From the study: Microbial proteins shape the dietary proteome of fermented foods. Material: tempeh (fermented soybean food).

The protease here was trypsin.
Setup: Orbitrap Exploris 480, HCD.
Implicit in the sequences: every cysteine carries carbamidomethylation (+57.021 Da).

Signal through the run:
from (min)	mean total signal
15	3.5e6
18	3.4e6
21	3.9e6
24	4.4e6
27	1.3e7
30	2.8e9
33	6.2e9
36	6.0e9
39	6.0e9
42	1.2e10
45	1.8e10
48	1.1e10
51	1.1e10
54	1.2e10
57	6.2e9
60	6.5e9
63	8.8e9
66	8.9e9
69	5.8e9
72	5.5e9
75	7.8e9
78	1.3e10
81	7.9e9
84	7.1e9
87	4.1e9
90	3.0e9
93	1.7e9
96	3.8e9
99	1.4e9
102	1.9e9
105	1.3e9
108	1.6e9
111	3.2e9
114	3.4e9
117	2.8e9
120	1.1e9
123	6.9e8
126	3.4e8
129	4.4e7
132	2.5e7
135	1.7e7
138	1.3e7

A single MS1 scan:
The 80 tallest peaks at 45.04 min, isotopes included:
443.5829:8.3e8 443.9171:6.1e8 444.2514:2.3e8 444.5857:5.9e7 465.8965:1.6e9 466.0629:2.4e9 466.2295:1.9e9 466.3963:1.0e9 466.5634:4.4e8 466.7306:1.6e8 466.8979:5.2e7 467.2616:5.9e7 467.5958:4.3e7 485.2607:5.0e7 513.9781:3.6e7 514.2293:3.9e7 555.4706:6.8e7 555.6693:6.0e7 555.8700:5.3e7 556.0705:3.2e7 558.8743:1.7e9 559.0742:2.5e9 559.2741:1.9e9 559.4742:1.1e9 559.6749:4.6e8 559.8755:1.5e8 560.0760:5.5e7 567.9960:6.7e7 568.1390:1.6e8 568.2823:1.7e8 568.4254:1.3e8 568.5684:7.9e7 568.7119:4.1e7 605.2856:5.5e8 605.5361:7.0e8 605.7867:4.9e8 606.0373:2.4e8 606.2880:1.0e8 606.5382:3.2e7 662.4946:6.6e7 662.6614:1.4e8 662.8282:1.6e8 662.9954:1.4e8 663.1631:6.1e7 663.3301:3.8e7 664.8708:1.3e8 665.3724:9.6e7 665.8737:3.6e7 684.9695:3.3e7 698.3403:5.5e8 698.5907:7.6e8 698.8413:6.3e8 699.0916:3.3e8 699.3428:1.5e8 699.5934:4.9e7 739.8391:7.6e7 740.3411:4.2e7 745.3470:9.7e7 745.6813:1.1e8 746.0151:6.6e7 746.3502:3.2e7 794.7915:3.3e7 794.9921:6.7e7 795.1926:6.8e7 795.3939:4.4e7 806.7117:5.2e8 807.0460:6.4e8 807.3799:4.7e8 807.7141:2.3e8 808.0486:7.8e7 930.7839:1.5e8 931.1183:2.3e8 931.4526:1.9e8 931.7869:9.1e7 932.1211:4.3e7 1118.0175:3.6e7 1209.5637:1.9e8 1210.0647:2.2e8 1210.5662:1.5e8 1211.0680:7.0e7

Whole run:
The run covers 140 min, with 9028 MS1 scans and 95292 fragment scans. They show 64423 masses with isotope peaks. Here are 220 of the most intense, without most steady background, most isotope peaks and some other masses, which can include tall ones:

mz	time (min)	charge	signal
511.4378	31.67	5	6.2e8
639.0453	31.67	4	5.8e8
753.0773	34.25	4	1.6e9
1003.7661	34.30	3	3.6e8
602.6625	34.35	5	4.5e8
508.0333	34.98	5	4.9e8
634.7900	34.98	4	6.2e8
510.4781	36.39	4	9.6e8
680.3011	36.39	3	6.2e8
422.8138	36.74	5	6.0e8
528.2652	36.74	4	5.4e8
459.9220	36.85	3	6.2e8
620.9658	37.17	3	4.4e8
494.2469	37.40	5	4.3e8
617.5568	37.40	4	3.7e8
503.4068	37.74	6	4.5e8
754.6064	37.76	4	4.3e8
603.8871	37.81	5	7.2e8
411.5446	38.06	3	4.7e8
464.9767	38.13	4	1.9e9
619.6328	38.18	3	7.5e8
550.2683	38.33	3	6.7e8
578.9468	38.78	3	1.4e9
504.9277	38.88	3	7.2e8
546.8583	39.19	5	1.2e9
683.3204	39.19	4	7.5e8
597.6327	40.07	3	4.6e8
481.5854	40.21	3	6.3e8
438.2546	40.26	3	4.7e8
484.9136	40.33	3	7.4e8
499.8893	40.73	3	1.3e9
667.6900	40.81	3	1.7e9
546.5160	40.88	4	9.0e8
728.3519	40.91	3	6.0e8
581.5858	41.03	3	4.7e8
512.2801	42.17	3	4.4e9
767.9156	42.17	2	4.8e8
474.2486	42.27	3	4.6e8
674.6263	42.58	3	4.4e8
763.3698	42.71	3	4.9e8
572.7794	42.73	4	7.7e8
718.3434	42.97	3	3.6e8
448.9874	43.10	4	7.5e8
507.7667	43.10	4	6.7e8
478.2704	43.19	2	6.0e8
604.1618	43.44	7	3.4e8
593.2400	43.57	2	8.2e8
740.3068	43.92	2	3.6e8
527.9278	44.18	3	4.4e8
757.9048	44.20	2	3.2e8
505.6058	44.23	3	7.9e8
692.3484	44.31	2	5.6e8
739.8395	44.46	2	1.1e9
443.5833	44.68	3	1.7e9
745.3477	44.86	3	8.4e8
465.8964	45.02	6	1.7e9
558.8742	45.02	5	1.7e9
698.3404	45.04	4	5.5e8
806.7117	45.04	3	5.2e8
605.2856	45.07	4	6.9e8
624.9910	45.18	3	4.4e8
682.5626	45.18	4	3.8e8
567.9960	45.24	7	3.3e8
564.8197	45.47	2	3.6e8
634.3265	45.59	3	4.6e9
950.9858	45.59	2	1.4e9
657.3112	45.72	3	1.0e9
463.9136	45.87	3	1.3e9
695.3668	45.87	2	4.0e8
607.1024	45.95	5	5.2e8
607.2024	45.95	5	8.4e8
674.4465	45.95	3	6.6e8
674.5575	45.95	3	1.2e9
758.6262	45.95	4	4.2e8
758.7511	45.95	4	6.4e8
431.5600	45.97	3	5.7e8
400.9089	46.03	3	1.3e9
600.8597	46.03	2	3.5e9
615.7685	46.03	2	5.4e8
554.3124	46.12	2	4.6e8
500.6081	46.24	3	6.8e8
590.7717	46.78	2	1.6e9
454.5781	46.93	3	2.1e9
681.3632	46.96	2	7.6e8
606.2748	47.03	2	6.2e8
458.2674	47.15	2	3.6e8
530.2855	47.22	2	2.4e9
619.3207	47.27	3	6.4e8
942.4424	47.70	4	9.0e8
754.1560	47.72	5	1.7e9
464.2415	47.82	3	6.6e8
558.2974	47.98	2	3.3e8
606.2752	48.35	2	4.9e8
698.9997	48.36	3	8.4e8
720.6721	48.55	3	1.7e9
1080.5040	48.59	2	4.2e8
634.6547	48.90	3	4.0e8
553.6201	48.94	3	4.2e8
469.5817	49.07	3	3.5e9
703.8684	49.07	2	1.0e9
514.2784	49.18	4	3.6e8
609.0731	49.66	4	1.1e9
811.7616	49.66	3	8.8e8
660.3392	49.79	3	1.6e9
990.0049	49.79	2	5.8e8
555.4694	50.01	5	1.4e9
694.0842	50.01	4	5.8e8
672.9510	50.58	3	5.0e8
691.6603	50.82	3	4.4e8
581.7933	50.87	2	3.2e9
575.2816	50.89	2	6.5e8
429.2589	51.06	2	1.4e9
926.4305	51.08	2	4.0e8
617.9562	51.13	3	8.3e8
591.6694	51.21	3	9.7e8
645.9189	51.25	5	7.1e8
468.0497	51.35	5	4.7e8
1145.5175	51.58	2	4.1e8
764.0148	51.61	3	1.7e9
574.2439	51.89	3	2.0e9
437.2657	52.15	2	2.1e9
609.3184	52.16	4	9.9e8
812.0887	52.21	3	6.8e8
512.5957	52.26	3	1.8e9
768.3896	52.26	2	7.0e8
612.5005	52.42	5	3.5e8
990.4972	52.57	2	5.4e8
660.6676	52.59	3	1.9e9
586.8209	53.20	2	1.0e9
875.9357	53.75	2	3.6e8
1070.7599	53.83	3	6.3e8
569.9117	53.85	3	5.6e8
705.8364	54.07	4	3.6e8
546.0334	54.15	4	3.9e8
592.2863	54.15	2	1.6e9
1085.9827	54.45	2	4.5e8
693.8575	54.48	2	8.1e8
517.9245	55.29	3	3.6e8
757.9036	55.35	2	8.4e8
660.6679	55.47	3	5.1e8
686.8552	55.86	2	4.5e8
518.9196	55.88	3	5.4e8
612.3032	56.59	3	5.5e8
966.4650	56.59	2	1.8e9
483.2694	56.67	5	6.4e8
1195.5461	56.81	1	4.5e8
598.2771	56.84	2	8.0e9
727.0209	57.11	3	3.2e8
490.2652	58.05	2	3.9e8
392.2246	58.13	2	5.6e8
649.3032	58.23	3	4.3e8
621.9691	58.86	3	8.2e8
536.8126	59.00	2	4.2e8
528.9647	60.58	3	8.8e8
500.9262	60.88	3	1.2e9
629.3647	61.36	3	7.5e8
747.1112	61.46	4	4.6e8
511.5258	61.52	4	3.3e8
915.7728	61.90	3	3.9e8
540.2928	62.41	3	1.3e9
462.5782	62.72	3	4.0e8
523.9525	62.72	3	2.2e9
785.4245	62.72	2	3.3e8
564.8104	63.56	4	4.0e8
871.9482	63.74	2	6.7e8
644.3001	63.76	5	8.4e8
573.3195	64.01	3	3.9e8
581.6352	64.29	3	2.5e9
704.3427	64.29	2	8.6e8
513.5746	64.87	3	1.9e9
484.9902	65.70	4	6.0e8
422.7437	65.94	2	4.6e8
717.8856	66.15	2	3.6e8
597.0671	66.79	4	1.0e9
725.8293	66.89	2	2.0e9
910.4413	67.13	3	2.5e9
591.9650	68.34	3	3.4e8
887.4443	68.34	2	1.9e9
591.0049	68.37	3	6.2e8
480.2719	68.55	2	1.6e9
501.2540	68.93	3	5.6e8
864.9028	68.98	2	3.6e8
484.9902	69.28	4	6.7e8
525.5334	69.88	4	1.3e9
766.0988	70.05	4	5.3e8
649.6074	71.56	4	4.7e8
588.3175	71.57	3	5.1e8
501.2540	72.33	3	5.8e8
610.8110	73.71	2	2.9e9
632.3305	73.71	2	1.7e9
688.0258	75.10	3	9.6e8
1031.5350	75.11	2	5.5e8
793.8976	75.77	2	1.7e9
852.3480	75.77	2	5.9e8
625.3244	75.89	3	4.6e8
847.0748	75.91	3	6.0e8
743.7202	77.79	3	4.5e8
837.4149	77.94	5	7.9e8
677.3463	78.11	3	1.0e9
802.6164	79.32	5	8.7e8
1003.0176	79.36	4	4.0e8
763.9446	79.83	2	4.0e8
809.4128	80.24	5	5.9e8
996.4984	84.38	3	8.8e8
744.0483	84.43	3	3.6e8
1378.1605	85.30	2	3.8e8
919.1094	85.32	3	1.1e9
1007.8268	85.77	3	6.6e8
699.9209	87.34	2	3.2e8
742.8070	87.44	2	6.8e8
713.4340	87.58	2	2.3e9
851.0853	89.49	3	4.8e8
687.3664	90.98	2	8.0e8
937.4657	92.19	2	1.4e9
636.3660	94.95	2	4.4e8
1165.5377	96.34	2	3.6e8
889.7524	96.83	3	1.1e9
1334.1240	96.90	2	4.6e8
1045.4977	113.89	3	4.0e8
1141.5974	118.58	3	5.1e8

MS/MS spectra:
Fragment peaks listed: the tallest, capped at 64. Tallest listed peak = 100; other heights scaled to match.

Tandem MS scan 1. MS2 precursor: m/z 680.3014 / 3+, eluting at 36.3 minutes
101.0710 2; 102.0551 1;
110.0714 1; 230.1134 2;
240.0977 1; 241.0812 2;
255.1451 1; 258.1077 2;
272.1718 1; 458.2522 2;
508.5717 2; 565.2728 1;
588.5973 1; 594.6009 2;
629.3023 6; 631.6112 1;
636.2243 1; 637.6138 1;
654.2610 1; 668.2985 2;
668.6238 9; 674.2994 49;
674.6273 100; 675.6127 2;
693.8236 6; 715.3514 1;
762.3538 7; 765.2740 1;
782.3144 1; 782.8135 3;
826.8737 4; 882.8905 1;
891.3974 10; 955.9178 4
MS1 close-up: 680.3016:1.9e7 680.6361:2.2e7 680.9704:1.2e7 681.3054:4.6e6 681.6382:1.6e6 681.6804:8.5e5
What it could be: {"QEEEHEQREEQEWPR": "99%"}
Annotation: a(1)+ = 101.0710, immonium E = 102.0551, immonium H = 110.0714, a(2)+ = 230.1134, b(2)-H2O+ = 240.0977, b(2)-NH3+ = 241.0812, y(2)-NH3+ = 255.1451, b(2)+ = 258.1077, y(2)+ = 272.1718, y(3)+ = 458.2522, y(8)++ = 565.2728, y(13)+++ = 594.6009, y(9)++ = 629.3023, b(5)-NH3+ = 636.2243, y(14)+++ = 637.6138, b(10)-NH3++ = 654.2610, prec-H2O+++ = 674.2994, prec-NH3+++ = 674.6273, y(10)++ = 693.8236, y(5)+ = 715.3514, y(11)++ = 762.3538, b(6)-NH3+ = 765.2740, b(12)-H2O++ = 782.3144, b(12)-NH3++ = 782.8135, y(12)++ = 826.8737, y(13)-NH3++ = 882.8905, y(13)++ = 891.3974, y(14)++ = 955.9178

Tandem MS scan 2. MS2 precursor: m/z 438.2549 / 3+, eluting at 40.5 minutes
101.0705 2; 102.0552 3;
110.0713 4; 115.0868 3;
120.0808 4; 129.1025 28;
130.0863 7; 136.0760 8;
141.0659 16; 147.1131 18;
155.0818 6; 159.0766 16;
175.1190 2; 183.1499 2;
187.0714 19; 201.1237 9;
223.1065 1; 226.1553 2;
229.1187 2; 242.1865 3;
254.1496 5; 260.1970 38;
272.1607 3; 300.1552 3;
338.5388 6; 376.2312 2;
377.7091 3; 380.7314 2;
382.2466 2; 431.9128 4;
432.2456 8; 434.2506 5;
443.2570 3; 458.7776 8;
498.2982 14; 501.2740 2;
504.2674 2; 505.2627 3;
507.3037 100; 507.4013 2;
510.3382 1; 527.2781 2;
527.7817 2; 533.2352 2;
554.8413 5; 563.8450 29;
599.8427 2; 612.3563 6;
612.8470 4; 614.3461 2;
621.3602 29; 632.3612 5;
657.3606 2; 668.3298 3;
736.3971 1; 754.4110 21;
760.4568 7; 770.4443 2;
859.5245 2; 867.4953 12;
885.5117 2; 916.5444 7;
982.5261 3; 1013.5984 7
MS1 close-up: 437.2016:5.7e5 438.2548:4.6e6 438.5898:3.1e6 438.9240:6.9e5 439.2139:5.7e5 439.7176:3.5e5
What it could be: {"ADLPGVKKEDLK": "99%"}
Annotation: immonium E = 102.0552, y(1)-H2O+ = 129.1025, y(1)-NH3+ = 130.0863, y(1)+ = 147.1131, int PG = 155.0818, a(2)+ = 159.0766, b(2)+ = 187.0714, int DL-CO = 201.1237, int DL = 229.1187, y(2)-H2O+ = 242.1865, int PGV = 254.1496, y(2)+ = 260.1970, a(3)+ = 272.1607, b(3)+ = 300.1552, y(9)+++ = 338.5388, y(10)+++ = 376.2312, y(6)++ = 380.7314, int PGVK = 382.2466, prec-H2O+++ = 432.2456, y(8)++ = 458.7776, y(9)-H2O++ = 498.2982, y(4)+ = 504.2674, y(9)++ = 507.3037, int PGVKK = 510.3382, b(10)++ = 527.2781, b(10)++ 13C = 527.7817, y(10)-H2O++ = 554.8413, y(10)++ = 563.8450, y(11)-H2O++ = 612.3563, y(11)-NH3++ = 612.8470, y(5)-H2O+ = 614.3461, y(11)++ = 621.3602, y(5)+ = 632.3612, y(6)+ = 760.4568, y(7)+ = 859.5245, y(8)+ = 916.5444, y(9)+ = 1013.5984

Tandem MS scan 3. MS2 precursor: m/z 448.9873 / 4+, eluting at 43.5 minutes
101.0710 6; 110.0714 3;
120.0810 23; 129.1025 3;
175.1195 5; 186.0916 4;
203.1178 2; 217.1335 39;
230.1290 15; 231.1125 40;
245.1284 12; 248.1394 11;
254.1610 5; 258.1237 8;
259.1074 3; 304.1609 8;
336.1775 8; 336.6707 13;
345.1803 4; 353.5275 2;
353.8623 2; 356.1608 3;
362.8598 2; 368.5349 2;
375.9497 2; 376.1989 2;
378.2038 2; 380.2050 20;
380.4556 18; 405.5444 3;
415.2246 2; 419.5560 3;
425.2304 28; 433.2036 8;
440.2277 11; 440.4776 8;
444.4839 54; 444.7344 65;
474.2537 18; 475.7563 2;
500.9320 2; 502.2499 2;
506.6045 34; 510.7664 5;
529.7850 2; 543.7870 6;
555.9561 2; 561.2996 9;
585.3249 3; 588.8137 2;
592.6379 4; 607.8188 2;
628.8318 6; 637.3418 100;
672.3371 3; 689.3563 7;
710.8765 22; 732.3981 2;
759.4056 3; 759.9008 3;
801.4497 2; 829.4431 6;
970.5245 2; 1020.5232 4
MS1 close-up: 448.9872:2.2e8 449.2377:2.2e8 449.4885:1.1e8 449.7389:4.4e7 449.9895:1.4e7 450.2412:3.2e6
What it could be: {"QFPFPRPPHQKEER": "99%"}
Annotation: a(1)+ = 101.0710, immonium H = 110.0714, immonium F = 120.0810, y(1)+ = 175.1195, int FP-CO = 217.1335, int FP = 245.1284, a(2)+ = 248.1394, int PR = 254.1610, b(2)-H2O+ = 258.1237, b(2)-NH3+ = 259.1074, y(2)+ = 304.1609, y(5)-H2O++ = 336.1775, y(5)-NH3++ = 336.6707, y(5)++ = 345.1803, b(3)-NH3+ = 356.1608, b(6)-H2O++ = 378.2038, y(12)++++ = 380.2050, y(12)++++ 13C = 380.4556, y(10)+++ = 425.2304, y(3)+ = 433.2036, prec-H2O++++ = 444.4839, prec-NH3++++ = 444.7344, y(11)+++ = 474.2537, b(4)-H2O+ = 502.2499, y(12)+++ = 506.6045, y(8)++ = 510.7664, b(9)-H2O++ = 543.7870, y(4)+ = 561.2996, int PRPPH = 585.3249, y(9)++ = 588.8137, b(10)-H2O++ = 607.8188, y(10)-NH3++ = 628.8318, y(10)++ = 637.3418, y(5)-NH3+ = 672.3371, y(5)+ = 689.3563, y(11)++ = 710.8765, y(12)++ = 759.4056, y(12)++ 13C = 759.9008, y(8)+ = 1020.5232

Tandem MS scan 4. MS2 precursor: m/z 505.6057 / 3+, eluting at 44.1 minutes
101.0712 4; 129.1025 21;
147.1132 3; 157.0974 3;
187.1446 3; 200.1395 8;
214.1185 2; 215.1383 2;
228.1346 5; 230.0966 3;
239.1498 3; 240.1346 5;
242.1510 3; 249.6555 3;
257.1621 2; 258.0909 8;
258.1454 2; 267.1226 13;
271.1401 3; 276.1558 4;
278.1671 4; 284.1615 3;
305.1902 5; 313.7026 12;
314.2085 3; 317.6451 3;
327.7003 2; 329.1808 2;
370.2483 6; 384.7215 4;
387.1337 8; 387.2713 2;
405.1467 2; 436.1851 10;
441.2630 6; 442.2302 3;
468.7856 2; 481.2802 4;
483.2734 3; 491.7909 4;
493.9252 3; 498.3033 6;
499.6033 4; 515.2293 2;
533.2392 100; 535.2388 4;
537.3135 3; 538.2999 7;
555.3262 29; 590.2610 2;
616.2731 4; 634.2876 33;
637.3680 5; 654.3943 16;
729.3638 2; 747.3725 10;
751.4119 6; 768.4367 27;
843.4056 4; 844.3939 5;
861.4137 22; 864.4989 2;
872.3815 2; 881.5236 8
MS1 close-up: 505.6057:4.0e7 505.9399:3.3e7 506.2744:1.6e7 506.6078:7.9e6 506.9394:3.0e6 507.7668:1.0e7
What it could be: {"KQLQGVNLTPCEK": "99%"}
Annotation: immonium Q = 101.0712, y(1)-H2O+ = 129.1025, y(1)+ = 147.1132, int GV = 157.0974, int LT-CO = 187.1446, int NL-CO = 200.1395, int VN = 214.1185, int LT = 215.1383, int NL = 228.1346, int PC-CO = 230.0966, b(2)-H2O+ = 239.1498, b(2)-NH3+ = 240.1346, int QL = 242.1510, b(4)++ = 249.6555, b(2)+ = 257.1621, int PC = 258.0909, y(2)-H2O+ = 258.1454, y(4)++ = 267.1226, int GVN = 271.1401, y(2)+ = 276.1558, b(5)++ = 278.1671, y(5)++ = 317.6451, b(6)++ = 327.7003, int NLT = 329.1808, b(3)+ = 370.2483, b(7)++ = 384.7215, int PCE = 387.1337, y(3)+ = 436.1851, b(8)++ = 441.2630, b(4)-NH3+ = 481.2802, b(9)-NH3++ = 483.2734, b(9)++ = 491.7909, b(4)+ = 498.3033, prec-H2O+++ = 499.6033, y(4)-H2O+ = 515.2293, y(4)+ = 533.2392, b(5)-H2O+ = 537.3135, b(5)-NH3+ = 538.2999, b(5)+ = 555.3262, y(5)-H2O+ = 616.2731, y(5)+ = 634.2876, b(6)-NH3+ = 637.3680, b(6)+ = 654.3943, y(6)-H2O+ = 729.3638, y(6)+ = 747.3725, b(7)-NH3+ = 751.4119, b(7)+ = 768.4367, y(7)-H2O+ = 843.4056, y(7)-NH3+ = 844.3939, y(7)+ = 861.4137, b(8)-NH3+ = 864.4989, b(8)+ = 881.5236

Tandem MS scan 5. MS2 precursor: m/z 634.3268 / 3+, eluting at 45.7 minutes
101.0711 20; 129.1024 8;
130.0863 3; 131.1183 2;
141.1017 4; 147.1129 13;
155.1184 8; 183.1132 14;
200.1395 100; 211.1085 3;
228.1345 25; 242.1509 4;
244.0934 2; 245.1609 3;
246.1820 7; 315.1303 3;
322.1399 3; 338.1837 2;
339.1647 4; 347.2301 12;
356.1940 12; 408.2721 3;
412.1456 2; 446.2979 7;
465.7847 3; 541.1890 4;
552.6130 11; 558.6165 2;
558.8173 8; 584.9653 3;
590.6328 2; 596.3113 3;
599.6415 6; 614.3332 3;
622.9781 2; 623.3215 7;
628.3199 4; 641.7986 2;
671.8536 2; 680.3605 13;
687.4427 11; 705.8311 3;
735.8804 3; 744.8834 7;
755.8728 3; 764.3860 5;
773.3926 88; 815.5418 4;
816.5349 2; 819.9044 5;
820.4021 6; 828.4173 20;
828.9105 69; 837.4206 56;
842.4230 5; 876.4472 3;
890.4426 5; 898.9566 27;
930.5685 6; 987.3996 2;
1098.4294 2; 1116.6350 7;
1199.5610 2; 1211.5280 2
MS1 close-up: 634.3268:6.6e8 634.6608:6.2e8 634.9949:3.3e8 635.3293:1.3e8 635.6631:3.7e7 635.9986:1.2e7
What it could be: {"NLQGENEGEDKGAIVTVK": "99%"}
Annotation: immonium Q = 101.0711, y(1)-H2O+ = 129.1024, y(1)-NH3+ = 130.0863, y(1)+ = 147.1129, a(2)+ = 200.1395, b(2)-NH3+ = 211.1085, b(2)+ = 228.1345, int LQ = 242.1509, int EN = 244.0934, y(2)+ = 246.1820, int QGE = 315.1303, b(3)-H2O+ = 338.1837, b(3)-NH3+ = 339.1647, y(3)+ = 347.2301, b(3)+ = 356.1940, y(8)++ = 408.2721, y(4)+ = 446.2979, y(9)++ = 465.7847, y(16)+++ = 558.6165, y(11)++ = 558.8173, y(17)+++ = 596.3113, y(12)-H2O++ = 614.3332, prec-H2O+++ = 628.3199, y(13)-NH3++ = 671.8536, y(13)++ = 680.3605, y(7)+ = 687.4427, y(14)-H2O++ = 735.8804, y(14)++ = 744.8834, y(15)-H2O++ = 764.3860, y(15)++ = 773.3926, y(8)+ = 815.5418, y(16)-H2O++ = 828.4173, y(16)-NH3++ = 828.9105, y(16)++ = 837.4206, y(9)+ = 930.5685, y(11)+ = 1116.6350

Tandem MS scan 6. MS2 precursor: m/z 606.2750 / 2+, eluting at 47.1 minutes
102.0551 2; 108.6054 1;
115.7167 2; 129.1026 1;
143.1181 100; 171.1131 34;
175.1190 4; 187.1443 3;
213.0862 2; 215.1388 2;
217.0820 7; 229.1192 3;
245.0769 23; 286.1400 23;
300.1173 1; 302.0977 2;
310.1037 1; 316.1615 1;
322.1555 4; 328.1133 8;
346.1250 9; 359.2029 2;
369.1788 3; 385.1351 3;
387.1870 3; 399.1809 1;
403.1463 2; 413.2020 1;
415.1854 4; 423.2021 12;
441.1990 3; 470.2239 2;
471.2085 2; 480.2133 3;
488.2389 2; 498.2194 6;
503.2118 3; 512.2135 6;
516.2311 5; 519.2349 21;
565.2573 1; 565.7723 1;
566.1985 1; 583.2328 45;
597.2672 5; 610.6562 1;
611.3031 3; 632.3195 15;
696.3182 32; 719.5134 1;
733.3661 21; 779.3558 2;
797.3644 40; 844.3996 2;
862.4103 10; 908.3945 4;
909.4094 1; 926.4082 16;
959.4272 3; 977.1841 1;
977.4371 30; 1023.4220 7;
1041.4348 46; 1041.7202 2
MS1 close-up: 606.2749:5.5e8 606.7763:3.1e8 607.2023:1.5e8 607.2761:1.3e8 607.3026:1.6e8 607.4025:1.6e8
What it could be: {"GIDETICTM(+15.99)R": "99%"}
Annotation: immonium E = 102.0551, a(2)+ = 143.1181, b(2)+ = 171.1131, y(1)+ = 175.1190, int TI-CO = 187.1443, int TI = 215.1388, int DE-CO = 217.0820, int ID = 229.1192, int DE = 245.0769, b(3)+ = 286.1400, y(2)+ = 322.1555, int DET-H2O = 328.1133, int DET = 346.1250, y(3)-CH4SO+ = 359.2029, a(4)+ = 387.1870, b(4)+ = 415.1854, y(3)+ = 423.2021, a(5)+ = 488.2389, b(5)-H2O+ = 498.2194, y(8)-H2O++ = 512.2135, b(5)+ = 516.2311, y(4)-CH4SO+ = 519.2349, y(4)+ = 583.2328, prec-H2O++ = 597.2672, b(6)-H2O+ = 611.3031, y(5)-CH4SO+ = 632.3195, y(5)+ = 696.3182, y(6)-CH4SO+ = 733.3661, y(6)-H2O+ = 779.3558, y(6)+ = 797.3644, y(7)-CH4SO+ = 862.4103, y(7)-H2O+ = 908.3945, y(7)+ = 926.4082, y(8)-CH4SO+ = 977.4371, y(8)-H2O+ = 1023.4220, y(8)+ = 1041.4348

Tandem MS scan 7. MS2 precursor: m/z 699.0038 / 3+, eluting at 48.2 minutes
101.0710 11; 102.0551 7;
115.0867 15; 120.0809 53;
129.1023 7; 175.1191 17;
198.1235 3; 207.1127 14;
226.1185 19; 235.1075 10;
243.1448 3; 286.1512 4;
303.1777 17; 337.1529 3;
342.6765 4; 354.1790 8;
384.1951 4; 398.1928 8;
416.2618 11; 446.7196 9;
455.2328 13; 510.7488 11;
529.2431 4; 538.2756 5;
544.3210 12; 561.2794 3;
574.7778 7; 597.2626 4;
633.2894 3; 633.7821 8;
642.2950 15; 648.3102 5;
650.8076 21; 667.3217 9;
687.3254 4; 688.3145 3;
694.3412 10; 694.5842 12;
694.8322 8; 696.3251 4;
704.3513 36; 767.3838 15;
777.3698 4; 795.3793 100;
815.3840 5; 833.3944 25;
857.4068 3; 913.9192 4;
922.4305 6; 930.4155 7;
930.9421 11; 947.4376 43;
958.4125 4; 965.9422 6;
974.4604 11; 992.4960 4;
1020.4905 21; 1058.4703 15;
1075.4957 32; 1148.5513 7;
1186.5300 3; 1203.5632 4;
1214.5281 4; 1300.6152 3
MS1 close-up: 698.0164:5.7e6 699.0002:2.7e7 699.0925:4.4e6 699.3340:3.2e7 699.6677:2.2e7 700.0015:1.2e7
What it could be: {"FSFREQPQQNECQIQR": "99%"}
Annotation: immonium Q = 101.0710, immonium E = 102.0551, immonium F = 120.0809, y(1)+ = 175.1191, int QP-CO = 198.1235, a(2)+ = 207.1127, int QP = 226.1185, b(2)+ = 235.1075, y(2)-NH3+ = 286.1512, y(2)+ = 303.1777, a(3)+ = 354.1790, b(6)++ = 398.1928, y(3)+ = 416.2618, b(7)++ = 446.7196, b(8)++ = 510.7488, y(8)-H2O++ = 529.2431, b(4)+ = 538.2756, y(4)+ = 544.3210, int FREQ = 561.2794, b(9)++ = 574.7778, int PQQNE = 597.2626, y(10)-NH3++ = 642.2950, y(10)++ = 650.8076, b(5)+ = 667.3217, y(5)-NH3+ = 687.3254, b(11)++ = 696.3251, y(5)+ = 704.3513, a(6)+ = 767.3838, b(6)-H2O+ = 777.3698, b(6)+ = 795.3793, y(6)-H2O+ = 815.3840, y(6)+ = 833.3944, y(13)++ = 857.4068, y(14)-NH3++ = 922.4305, y(7)-NH3+ = 930.4155, y(14)++ = 930.9421, y(7)+ = 947.4376, y(15)-NH3++ = 965.9422, y(15)++ = 974.4604, a(8)+ = 992.4960, b(8)+ = 1020.4905, y(8)-NH3+ = 1058.4703, y(8)+ = 1075.4957, b(9)+ = 1148.5513, y(9)-NH3+ = 1186.5300, y(9)+ = 1203.5632, y(10)+ = 1300.6152

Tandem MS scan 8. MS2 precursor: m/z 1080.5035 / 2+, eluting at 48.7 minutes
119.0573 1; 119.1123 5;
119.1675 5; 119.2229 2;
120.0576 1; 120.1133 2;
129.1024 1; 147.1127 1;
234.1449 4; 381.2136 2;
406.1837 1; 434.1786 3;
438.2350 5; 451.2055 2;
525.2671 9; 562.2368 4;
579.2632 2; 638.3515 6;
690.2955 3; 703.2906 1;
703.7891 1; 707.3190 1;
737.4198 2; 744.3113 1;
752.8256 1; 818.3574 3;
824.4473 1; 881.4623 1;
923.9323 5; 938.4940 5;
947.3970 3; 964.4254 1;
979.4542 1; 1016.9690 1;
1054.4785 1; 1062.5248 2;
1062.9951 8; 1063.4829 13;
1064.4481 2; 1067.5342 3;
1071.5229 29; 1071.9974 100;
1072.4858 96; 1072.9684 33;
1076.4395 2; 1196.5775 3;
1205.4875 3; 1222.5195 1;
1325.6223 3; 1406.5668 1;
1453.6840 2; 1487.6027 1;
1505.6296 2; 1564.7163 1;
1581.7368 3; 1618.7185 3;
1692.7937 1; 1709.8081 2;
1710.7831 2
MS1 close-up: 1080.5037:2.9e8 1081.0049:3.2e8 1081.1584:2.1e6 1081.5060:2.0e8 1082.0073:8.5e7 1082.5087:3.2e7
What it could be: {"QGQHQQQEEEGGSVLSGFSK": "99%"}
Annotation: y(1)-H2O+ = 129.1024, y(1)+ = 147.1127, y(2)+ = 234.1449, y(3)+ = 381.2136, b(4)-NH3+ = 434.1786, y(4)+ = 438.2350, b(4)+ = 451.2055, y(5)+ = 525.2671, b(5)-NH3+ = 562.2368, b(5)+ = 579.2632, y(6)+ = 638.3515, b(6)-NH3+ = 690.2955, b(13)-H2O++ = 703.2906, b(13)-NH3++ = 703.7891, b(6)+ = 707.3190, y(7)+ = 737.4198, b(14)-H2O++ = 752.8256, y(8)+ = 824.4473, y(17)++ = 923.9323, y(10)+ = 938.4940, b(8)-NH3+ = 947.3970, b(8)+ = 964.4254, y(18)-NH3++ = 979.4542, y(11)+ = 1067.5342, prec-NH3++ = 1071.9974, b(9)-NH3+ = 1076.4395, y(12)+ = 1196.5775, b(10)-NH3+ = 1205.4875, b(10)+ = 1222.5195, y(13)+ = 1325.6223, b(13)-NH3+ = 1406.5668, y(14)+ = 1453.6840, b(14)-NH3+ = 1505.6296, y(15)-NH3+ = 1564.7163, y(15)+ = 1581.7368, b(15)-NH3+ = 1618.7185, y(16)+ = 1709.8081

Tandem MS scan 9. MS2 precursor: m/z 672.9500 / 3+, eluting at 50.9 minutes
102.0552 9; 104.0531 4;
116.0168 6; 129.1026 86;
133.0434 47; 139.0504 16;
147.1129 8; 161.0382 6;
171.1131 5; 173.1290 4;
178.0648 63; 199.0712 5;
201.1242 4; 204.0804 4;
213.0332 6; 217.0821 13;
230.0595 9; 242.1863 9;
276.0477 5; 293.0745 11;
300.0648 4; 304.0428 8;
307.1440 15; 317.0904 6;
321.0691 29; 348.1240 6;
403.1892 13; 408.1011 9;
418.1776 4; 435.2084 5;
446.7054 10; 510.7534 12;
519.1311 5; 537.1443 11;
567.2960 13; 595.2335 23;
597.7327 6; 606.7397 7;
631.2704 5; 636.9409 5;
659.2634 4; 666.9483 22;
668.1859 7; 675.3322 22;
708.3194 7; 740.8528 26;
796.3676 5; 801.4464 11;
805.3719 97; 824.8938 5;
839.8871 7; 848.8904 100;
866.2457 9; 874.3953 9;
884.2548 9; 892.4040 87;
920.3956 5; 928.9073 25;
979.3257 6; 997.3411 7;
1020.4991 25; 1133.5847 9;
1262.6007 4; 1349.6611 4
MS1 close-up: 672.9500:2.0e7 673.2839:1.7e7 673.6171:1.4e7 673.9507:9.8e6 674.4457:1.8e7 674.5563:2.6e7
What it could be: {"CCSEMSELKSPICQCK": "99%"}
Annotation: immonium E = 102.0552, immonium M = 104.0531, y(1)-H2O+ = 129.1026, a(1)+ = 133.0434, y(1)+ = 147.1129, int SE-H2O = 199.0712, int SE = 217.0821, int LK = 242.1863, a(2)+ = 293.0745, y(2)+ = 307.1440, b(2)+ = 321.0691, int SEM = 348.1240, y(6)++ = 403.1892, b(3)+ = 408.1011, y(3)-NH3+ = 418.1776, y(7)++ = 446.7054, y(8)++ = 510.7534, b(4)-H2O+ = 519.1311, b(4)+ = 537.1443, y(9)++ = 567.2960, y(4)+ = 595.2335, b(10)-H2O++ = 597.7327, b(10)++ = 606.7397, int PICQC = 659.2634, prec-H2O+++ = 666.9483, b(5)+ = 668.1859, y(11)++ = 675.3322, y(5)+ = 708.3194, y(12)++ = 740.8528, y(13)-H2O++ = 796.3676, y(6)+ = 805.3719, y(14)-H2O++ = 839.8871, y(14)++ = 848.8904, b(7)-H2O+ = 866.2457, y(7)-H2O+ = 874.3953, b(7)+ = 884.2548, y(7)+ = 892.4040, y(15)-NH3++ = 920.3956, y(15)++ = 928.9073, b(8)-H2O+ = 979.3257, b(8)+ = 997.3411, y(8)+ = 1020.4991, y(9)+ = 1133.5847, y(11)+ = 1349.6611

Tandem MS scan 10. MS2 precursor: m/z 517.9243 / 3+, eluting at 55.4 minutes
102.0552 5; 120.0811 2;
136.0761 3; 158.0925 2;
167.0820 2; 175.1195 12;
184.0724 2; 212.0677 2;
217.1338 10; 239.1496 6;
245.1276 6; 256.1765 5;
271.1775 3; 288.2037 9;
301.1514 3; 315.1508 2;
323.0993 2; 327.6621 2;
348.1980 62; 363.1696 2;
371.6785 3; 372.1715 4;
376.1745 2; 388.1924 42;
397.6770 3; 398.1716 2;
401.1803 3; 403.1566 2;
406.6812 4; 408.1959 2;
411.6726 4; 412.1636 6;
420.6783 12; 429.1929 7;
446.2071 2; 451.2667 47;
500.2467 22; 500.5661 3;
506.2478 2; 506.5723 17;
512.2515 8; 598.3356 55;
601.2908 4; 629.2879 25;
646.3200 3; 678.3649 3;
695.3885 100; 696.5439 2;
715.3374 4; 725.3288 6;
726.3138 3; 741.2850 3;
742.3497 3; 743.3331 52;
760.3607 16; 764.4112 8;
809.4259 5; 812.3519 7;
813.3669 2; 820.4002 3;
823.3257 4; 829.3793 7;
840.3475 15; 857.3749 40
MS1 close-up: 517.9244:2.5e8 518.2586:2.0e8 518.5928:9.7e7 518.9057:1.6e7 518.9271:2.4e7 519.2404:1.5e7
What it could be: {"VREDENNPFYLR": "99%"}
Annotation: immonium E = 102.0552, b(2)-NH3++ = 120.0811, immonium Y = 136.0761, y(1)-NH3+ = 158.0925, y(1)+ = 175.1195, int PF-CO = 217.1338, b(2)-NH3+ = 239.1496, int PF = 245.1276, b(2)+ = 256.1765, y(2)-NH3+ = 271.1775, y(2)+ = 288.2037, b(5)++ = 315.1508, y(5)++ = 348.1980, b(6)++ = 372.1715, int RED = 401.1803, b(7)-NH3++ = 420.6783, b(7)++ = 429.1929, y(3)+ = 451.2667, b(4)+ = 500.2467, prec-NH3+++ = 512.2515, y(4)+ = 598.3356, a(5)+ = 601.2908, b(5)+ = 629.2879, y(5)-NH3+ = 678.3649, y(5)+ = 695.3885, a(6)+ = 715.3374, b(6)-H2O+ = 725.3288, b(6)+ = 743.3331, y(6)+ = 809.4259, a(7)+ = 829.3793, b(7)-NH3+ = 840.3475, b(7)+ = 857.3749

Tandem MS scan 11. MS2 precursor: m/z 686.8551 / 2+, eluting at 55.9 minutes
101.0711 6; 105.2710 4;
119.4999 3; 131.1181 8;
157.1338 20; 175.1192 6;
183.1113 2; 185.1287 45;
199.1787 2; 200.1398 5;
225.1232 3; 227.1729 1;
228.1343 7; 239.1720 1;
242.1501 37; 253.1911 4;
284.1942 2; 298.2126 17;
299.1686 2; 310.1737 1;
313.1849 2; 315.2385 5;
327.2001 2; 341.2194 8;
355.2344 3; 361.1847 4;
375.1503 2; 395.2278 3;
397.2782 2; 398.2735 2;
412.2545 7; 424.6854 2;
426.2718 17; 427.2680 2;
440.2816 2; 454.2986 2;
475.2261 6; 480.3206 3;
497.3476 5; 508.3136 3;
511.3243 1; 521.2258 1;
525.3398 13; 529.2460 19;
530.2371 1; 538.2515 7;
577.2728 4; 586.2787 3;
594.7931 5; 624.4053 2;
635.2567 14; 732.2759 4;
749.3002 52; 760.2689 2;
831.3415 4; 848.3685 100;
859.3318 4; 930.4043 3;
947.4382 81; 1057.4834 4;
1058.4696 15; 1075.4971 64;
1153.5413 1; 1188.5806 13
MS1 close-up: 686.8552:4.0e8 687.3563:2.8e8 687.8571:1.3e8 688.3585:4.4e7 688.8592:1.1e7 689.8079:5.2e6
What it could be: {"ALIQVVNCNGER": "99%"}
Annotation: immonium Q = 101.0711, a(2)+ = 157.1338, y(1)+ = 175.1192, b(2)+ = 185.1287, int QV-CO = 200.1398, int QV = 228.1343, int IQ = 242.1501, b(3)+ = 298.2126, int VVN = 313.1849, int QVV = 327.2001, int IQV = 341.2194, int LIQ = 355.2344, y(3)+ = 361.1847, y(6)++ = 375.1503, a(4)+ = 398.2735, y(7)++ = 424.6854, b(4)+ = 426.2718, y(4)+ = 475.2261, a(5)+ = 497.3476, b(5)-NH3+ = 508.3136, b(5)+ = 525.3398, y(9)-H2O++ = 529.2460, y(9)++ = 538.2515, y(10)-NH3++ = 586.2787, y(10)++ = 594.7931, b(6)+ = 624.4053, y(5)+ = 635.2567, y(6)-NH3+ = 732.2759, y(6)+ = 749.3002, y(7)-NH3+ = 831.3415, y(7)+ = 848.3685, y(8)-NH3+ = 930.4043, y(8)+ = 947.4382, y(9)-H2O+ = 1057.4834, y(9)-NH3+ = 1058.4696, y(9)+ = 1075.4971, y(10)+ = 1188.5806

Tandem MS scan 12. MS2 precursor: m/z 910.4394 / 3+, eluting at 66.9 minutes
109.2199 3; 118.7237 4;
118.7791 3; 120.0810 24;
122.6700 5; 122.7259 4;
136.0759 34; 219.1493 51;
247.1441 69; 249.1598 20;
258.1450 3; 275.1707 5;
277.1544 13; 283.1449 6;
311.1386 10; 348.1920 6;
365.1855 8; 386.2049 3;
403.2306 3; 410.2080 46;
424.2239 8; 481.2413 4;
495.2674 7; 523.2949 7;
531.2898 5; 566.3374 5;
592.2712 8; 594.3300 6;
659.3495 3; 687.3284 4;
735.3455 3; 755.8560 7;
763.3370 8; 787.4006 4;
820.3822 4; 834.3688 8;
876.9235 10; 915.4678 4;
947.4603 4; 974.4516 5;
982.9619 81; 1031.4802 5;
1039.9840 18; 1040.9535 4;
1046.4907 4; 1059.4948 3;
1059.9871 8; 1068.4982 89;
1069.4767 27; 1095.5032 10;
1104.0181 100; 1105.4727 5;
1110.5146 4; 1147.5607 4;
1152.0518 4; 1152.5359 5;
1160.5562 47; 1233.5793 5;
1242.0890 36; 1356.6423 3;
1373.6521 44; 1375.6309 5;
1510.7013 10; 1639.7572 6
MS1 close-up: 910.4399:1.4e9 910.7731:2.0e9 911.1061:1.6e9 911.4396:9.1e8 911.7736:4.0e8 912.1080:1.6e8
What it could be: {"VFYLAGNPDIEHPETMQQQQQQK": "99%"}
Annotation: immonium F = 120.0810, immonium Y = 136.0759, a(2)+ = 219.1493, b(2)+ = 247.1441, int YL-CO = 249.1598, y(2)-NH3+ = 258.1450, y(2)+ = 275.1707, int YL = 277.1544, int FY-CO = 283.1449, int FY = 311.1386, int YLA = 348.1920, y(3)-NH3+ = 386.2049, y(3)+ = 403.2306, b(3)+ = 410.2080, int FYL = 424.2239, b(4)+ = 523.2949, y(4)+ = 531.2898, a(5)+ = 566.3374, int PDIEH = 592.2712, b(5)+ = 594.3300, y(5)+ = 659.3495, y(11)++ = 687.3284, y(12)++ = 755.8560, y(6)+ = 787.4006, y(13)++ = 820.3822, y(14)++ = 876.9235, y(7)+ = 915.4678, y(16)-NH3++ = 974.4516, y(16)++ = 982.9619, y(17)-NH3++ = 1031.4802, y(17)++ = 1039.9840, y(18)-H2O++ = 1059.4948, y(18)-NH3++ = 1059.9871, y(18)++ = 1068.4982, y(19)-NH3++ = 1095.5032, y(19)++ = 1104.0181, y(9)+ = 1147.5607, y(20)-NH3++ = 1152.0518, y(20)++ = 1160.5562, y(21)-NH3++ = 1233.5793, y(21)++ = 1242.0890, y(11)+ = 1373.6521, y(12)+ = 1510.7013, y(13)+ = 1639.7572

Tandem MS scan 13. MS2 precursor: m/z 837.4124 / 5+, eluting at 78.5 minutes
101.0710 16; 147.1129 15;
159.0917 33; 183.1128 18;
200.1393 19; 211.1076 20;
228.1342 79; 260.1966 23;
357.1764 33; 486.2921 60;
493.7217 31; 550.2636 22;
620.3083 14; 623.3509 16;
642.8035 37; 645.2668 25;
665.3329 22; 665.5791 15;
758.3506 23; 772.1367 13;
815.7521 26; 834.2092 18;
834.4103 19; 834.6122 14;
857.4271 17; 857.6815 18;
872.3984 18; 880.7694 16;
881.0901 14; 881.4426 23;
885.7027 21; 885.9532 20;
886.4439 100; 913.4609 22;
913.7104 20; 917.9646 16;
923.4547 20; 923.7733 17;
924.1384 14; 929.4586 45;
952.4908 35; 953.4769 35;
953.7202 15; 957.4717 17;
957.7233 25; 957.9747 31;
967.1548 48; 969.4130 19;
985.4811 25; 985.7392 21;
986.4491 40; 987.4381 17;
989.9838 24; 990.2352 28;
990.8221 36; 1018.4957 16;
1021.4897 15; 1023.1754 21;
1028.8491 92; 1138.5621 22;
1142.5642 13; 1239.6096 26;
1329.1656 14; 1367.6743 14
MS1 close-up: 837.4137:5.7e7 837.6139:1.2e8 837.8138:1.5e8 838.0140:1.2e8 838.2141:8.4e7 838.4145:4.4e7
What it could be: {"LNECQLNNLNALEPDHRVESEGGLIQTWNSQHPELK": "99%"}
Annotation: immonium Q = 101.0710, y(1)+ = 147.1129, immonium W = 159.0917, a(2)+ = 200.1393, b(2)-NH3+ = 211.1076, b(2)+ = 228.1342, y(2)+ = 260.1966, b(3)+ = 357.1764, y(4)+ = 486.2921, y(10)++ = 620.3083, y(5)+ = 623.3509, b(5)+ = 645.2668, b(6)+ = 758.3506, y(21)+++ = 815.7521, b(7)+ = 872.3984, y(23)+++ = 886.4439, y(24)+++ = 929.4586, y(8)+ = 952.4908, y(17)-H2O++ = 953.4769, y(25)+++ = 967.1548, b(8)-NH3+ = 969.4130, b(8)+ = 986.4491, y(26)+++ = 990.8221, y(18)-NH3++ = 1018.4957, y(27)+++ = 1028.8491, y(9)+ = 1138.5621, y(30)+++ = 1142.5642, y(10)+ = 1239.6096, y(23)++ = 1329.1656, y(11)+ = 1367.6743

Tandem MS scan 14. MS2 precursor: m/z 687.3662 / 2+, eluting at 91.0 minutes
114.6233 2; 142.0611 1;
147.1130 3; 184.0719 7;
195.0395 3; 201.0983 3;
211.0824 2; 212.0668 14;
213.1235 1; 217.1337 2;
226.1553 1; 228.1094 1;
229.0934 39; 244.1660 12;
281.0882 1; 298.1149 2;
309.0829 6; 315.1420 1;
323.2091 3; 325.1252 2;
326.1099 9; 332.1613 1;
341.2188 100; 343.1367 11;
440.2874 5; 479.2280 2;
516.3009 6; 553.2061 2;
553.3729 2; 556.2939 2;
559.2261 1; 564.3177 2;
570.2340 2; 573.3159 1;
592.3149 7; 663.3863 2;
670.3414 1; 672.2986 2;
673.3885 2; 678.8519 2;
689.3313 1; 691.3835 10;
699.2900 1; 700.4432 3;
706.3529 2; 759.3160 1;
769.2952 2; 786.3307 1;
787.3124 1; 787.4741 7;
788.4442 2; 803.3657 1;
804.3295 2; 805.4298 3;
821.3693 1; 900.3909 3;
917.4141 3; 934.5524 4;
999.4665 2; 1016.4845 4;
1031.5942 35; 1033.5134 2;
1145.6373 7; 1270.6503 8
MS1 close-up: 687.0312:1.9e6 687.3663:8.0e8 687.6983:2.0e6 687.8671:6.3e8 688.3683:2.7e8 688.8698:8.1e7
What it could be: {"NNNPFSFLVPPK": "99%"}
Annotation: y(1)+ = 147.1130, a(2)+ = 201.0983, b(2)-H2O+ = 211.0824, b(2)-NH3+ = 212.0668, y(2)-H2O+ = 226.1553, b(2)+ = 229.0934, y(2)+ = 244.1660, a(3)+ = 315.1420, y(3)-H2O+ = 323.2091, b(3)-H2O+ = 325.1252, b(3)-NH3+ = 326.1099, int PFS = 332.1613, y(3)+ = 341.2188, b(3)+ = 343.1367, y(4)+ = 440.2874, int PFSF = 479.2280, y(9)++ = 516.3009, y(5)+ = 553.3729, y(10)-H2O++ = 564.3177, b(5)-NH3+ = 570.2340, int PFSFL = 592.3149, prec-NH3++ = 678.8519, int PFSFLV = 691.3835, y(6)+ = 700.4432, y(7)+ = 787.4741, b(7)-NH3+ = 804.3295, b(8)-NH3+ = 917.4141, b(9)-NH3+ = 1016.4845, y(9)+ = 1031.5942, b(9)+ = 1033.5134, y(10)+ = 1145.6373

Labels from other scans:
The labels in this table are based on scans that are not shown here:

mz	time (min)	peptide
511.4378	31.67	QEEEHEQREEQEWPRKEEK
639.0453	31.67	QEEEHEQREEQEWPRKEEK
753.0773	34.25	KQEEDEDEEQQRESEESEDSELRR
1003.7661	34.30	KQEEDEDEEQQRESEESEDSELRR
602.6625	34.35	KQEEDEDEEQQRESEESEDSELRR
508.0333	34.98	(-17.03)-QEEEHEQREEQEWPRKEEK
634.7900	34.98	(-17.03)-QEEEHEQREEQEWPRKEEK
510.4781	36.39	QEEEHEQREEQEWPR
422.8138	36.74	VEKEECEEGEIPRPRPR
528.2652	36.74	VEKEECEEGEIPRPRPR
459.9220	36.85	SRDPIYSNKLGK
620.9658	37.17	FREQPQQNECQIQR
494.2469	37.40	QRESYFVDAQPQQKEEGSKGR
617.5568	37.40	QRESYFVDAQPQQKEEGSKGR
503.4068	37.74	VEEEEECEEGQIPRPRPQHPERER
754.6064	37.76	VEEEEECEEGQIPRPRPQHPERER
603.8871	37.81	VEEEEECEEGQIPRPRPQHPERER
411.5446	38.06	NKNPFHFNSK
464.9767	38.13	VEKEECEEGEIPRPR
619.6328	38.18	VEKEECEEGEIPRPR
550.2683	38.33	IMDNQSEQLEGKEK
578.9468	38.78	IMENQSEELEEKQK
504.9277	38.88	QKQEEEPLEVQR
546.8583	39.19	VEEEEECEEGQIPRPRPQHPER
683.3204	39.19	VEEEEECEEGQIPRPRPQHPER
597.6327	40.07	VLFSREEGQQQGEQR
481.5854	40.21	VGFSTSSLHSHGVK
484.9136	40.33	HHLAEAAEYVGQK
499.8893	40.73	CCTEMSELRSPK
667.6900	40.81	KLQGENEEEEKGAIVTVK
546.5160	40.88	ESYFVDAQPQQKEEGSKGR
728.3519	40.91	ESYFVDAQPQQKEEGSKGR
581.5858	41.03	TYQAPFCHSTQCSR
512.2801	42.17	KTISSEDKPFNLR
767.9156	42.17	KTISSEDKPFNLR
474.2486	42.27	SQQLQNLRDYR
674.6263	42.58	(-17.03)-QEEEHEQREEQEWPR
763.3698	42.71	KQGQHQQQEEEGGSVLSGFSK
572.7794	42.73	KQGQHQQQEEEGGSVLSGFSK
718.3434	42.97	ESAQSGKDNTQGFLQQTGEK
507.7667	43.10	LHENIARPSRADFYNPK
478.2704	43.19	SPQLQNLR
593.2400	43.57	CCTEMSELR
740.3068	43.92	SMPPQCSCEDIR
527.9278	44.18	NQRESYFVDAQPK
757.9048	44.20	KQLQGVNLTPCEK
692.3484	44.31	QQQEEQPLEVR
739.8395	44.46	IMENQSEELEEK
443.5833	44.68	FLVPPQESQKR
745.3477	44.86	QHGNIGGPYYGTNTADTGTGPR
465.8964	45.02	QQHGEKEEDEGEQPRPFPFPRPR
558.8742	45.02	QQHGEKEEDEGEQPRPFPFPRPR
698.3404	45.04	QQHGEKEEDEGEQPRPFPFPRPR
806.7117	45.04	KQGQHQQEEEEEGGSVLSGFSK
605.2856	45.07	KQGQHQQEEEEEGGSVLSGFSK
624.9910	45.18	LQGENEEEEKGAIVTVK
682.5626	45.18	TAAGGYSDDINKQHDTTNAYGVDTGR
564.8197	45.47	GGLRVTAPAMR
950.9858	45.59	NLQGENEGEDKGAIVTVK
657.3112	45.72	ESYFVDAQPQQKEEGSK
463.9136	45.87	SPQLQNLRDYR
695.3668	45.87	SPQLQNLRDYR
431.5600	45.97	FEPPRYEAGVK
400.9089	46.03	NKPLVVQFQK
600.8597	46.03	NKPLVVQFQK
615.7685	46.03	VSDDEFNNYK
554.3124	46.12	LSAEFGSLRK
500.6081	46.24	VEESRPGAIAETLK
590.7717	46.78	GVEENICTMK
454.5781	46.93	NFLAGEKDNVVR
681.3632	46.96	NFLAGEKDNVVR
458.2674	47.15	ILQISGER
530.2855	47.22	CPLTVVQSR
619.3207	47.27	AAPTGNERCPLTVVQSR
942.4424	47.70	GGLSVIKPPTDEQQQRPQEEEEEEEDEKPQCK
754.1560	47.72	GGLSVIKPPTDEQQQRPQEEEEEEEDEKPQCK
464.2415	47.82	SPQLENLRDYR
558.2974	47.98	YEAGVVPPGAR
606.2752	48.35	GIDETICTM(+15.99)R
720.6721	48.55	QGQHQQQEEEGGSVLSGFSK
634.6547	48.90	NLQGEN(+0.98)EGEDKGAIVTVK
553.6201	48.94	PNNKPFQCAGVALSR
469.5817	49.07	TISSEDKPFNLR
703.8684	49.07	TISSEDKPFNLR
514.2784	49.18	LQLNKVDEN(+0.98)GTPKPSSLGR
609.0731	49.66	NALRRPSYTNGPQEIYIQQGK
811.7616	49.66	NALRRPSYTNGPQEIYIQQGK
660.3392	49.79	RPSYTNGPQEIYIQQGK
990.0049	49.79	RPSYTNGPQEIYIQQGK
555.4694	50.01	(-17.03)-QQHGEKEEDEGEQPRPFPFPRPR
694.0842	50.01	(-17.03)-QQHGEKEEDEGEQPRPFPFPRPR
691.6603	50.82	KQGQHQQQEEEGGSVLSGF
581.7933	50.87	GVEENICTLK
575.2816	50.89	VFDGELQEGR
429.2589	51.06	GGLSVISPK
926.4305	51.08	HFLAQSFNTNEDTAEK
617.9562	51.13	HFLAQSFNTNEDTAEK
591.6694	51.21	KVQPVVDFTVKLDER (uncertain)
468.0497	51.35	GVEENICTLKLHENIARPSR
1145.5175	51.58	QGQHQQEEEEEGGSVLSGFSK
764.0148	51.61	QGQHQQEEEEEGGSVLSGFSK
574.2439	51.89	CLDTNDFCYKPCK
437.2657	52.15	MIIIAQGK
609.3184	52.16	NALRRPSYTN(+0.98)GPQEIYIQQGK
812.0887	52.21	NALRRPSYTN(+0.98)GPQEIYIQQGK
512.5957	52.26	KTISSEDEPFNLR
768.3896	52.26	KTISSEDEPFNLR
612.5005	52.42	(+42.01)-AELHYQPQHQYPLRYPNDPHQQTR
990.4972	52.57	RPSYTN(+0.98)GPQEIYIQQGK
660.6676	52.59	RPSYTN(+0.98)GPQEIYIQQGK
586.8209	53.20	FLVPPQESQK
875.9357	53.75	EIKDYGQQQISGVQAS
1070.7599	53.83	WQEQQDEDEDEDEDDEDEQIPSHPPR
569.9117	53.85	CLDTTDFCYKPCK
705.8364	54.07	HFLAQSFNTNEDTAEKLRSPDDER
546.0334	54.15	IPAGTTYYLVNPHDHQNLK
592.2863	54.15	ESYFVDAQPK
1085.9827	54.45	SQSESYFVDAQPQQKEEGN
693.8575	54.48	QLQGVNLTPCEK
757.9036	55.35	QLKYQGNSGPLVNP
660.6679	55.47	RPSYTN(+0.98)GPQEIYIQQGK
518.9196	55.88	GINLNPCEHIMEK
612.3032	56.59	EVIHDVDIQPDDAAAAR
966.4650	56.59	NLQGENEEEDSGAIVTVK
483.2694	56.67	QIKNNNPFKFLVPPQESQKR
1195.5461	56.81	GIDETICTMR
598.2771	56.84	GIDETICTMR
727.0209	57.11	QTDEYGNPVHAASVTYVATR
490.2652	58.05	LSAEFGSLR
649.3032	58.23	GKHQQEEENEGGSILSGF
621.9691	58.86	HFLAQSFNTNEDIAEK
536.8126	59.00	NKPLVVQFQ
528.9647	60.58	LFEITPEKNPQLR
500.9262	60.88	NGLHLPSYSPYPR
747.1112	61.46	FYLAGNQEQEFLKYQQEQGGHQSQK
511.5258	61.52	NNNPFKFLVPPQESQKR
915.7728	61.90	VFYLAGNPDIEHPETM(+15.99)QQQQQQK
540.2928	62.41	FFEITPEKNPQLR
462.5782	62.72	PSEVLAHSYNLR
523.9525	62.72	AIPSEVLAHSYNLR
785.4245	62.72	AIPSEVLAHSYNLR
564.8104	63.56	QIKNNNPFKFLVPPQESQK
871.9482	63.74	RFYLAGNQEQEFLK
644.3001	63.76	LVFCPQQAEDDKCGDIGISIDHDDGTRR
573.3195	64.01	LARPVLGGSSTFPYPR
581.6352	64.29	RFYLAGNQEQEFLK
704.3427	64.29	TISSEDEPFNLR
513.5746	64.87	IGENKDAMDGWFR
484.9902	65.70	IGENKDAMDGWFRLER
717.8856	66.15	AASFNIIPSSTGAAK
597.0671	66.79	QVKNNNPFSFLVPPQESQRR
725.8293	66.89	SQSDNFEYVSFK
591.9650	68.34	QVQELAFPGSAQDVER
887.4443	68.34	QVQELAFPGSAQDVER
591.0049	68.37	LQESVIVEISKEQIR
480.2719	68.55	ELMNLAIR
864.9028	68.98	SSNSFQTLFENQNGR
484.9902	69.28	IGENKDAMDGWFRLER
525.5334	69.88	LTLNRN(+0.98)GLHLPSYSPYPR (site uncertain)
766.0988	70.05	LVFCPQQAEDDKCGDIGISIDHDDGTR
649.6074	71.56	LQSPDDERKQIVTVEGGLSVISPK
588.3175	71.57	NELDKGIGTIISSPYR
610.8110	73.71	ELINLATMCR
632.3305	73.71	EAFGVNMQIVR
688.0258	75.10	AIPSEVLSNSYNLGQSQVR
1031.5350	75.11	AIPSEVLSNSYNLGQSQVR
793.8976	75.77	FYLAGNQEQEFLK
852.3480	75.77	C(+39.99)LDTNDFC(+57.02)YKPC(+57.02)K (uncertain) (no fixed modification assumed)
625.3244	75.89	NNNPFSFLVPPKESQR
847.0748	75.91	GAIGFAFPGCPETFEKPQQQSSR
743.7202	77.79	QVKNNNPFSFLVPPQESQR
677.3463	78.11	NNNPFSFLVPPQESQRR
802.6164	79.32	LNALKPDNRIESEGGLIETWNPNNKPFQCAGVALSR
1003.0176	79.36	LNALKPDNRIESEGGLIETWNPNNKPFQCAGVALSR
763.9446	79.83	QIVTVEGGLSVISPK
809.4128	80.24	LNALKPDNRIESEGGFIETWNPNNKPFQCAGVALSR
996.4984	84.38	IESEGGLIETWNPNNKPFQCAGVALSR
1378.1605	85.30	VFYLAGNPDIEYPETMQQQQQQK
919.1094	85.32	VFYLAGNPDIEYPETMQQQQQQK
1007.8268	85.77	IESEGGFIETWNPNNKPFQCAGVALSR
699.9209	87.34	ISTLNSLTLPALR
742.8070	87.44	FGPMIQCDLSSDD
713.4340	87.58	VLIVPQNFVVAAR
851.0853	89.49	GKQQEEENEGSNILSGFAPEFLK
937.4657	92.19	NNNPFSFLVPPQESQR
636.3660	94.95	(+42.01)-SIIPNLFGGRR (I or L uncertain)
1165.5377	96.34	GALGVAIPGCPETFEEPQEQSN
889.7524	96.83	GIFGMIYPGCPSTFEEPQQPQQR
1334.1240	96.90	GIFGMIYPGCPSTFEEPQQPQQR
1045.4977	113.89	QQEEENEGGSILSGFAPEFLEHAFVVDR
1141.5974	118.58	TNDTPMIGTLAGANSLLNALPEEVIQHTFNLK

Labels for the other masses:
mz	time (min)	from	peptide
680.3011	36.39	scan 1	QEEEHEQREEQEWPR
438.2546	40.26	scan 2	ADLPGVKKEDLK
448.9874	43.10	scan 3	QFPFPRPPHQKEER
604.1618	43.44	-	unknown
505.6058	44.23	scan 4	KQLQGVNLTPCEK
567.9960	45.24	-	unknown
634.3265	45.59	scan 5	NLQGENEGEDKGAIVTVK
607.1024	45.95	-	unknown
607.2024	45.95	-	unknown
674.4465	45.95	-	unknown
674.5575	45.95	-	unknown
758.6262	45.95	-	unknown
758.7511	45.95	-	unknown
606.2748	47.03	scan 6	GIDETICTM(+15.99)R
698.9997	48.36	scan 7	FSFREQPQQNECQIQR
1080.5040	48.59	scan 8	QGQHQQQEEEGGSVLSGFSK
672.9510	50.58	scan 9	CCSEMSELKSPICQCK
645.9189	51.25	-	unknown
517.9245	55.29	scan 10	VREDENNPFYLR
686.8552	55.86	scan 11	ALIQVVNCNGER
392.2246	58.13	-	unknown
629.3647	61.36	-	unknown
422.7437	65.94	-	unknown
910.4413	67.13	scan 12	VFYLAGNPDIEHPETMQQQQQQK
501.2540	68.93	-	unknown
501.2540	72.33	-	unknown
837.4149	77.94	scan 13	LNECQLNNLNALEPDHRVESEGGLIQTWNSQHPELK
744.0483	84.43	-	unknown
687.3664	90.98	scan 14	NNNPFSFLVPPK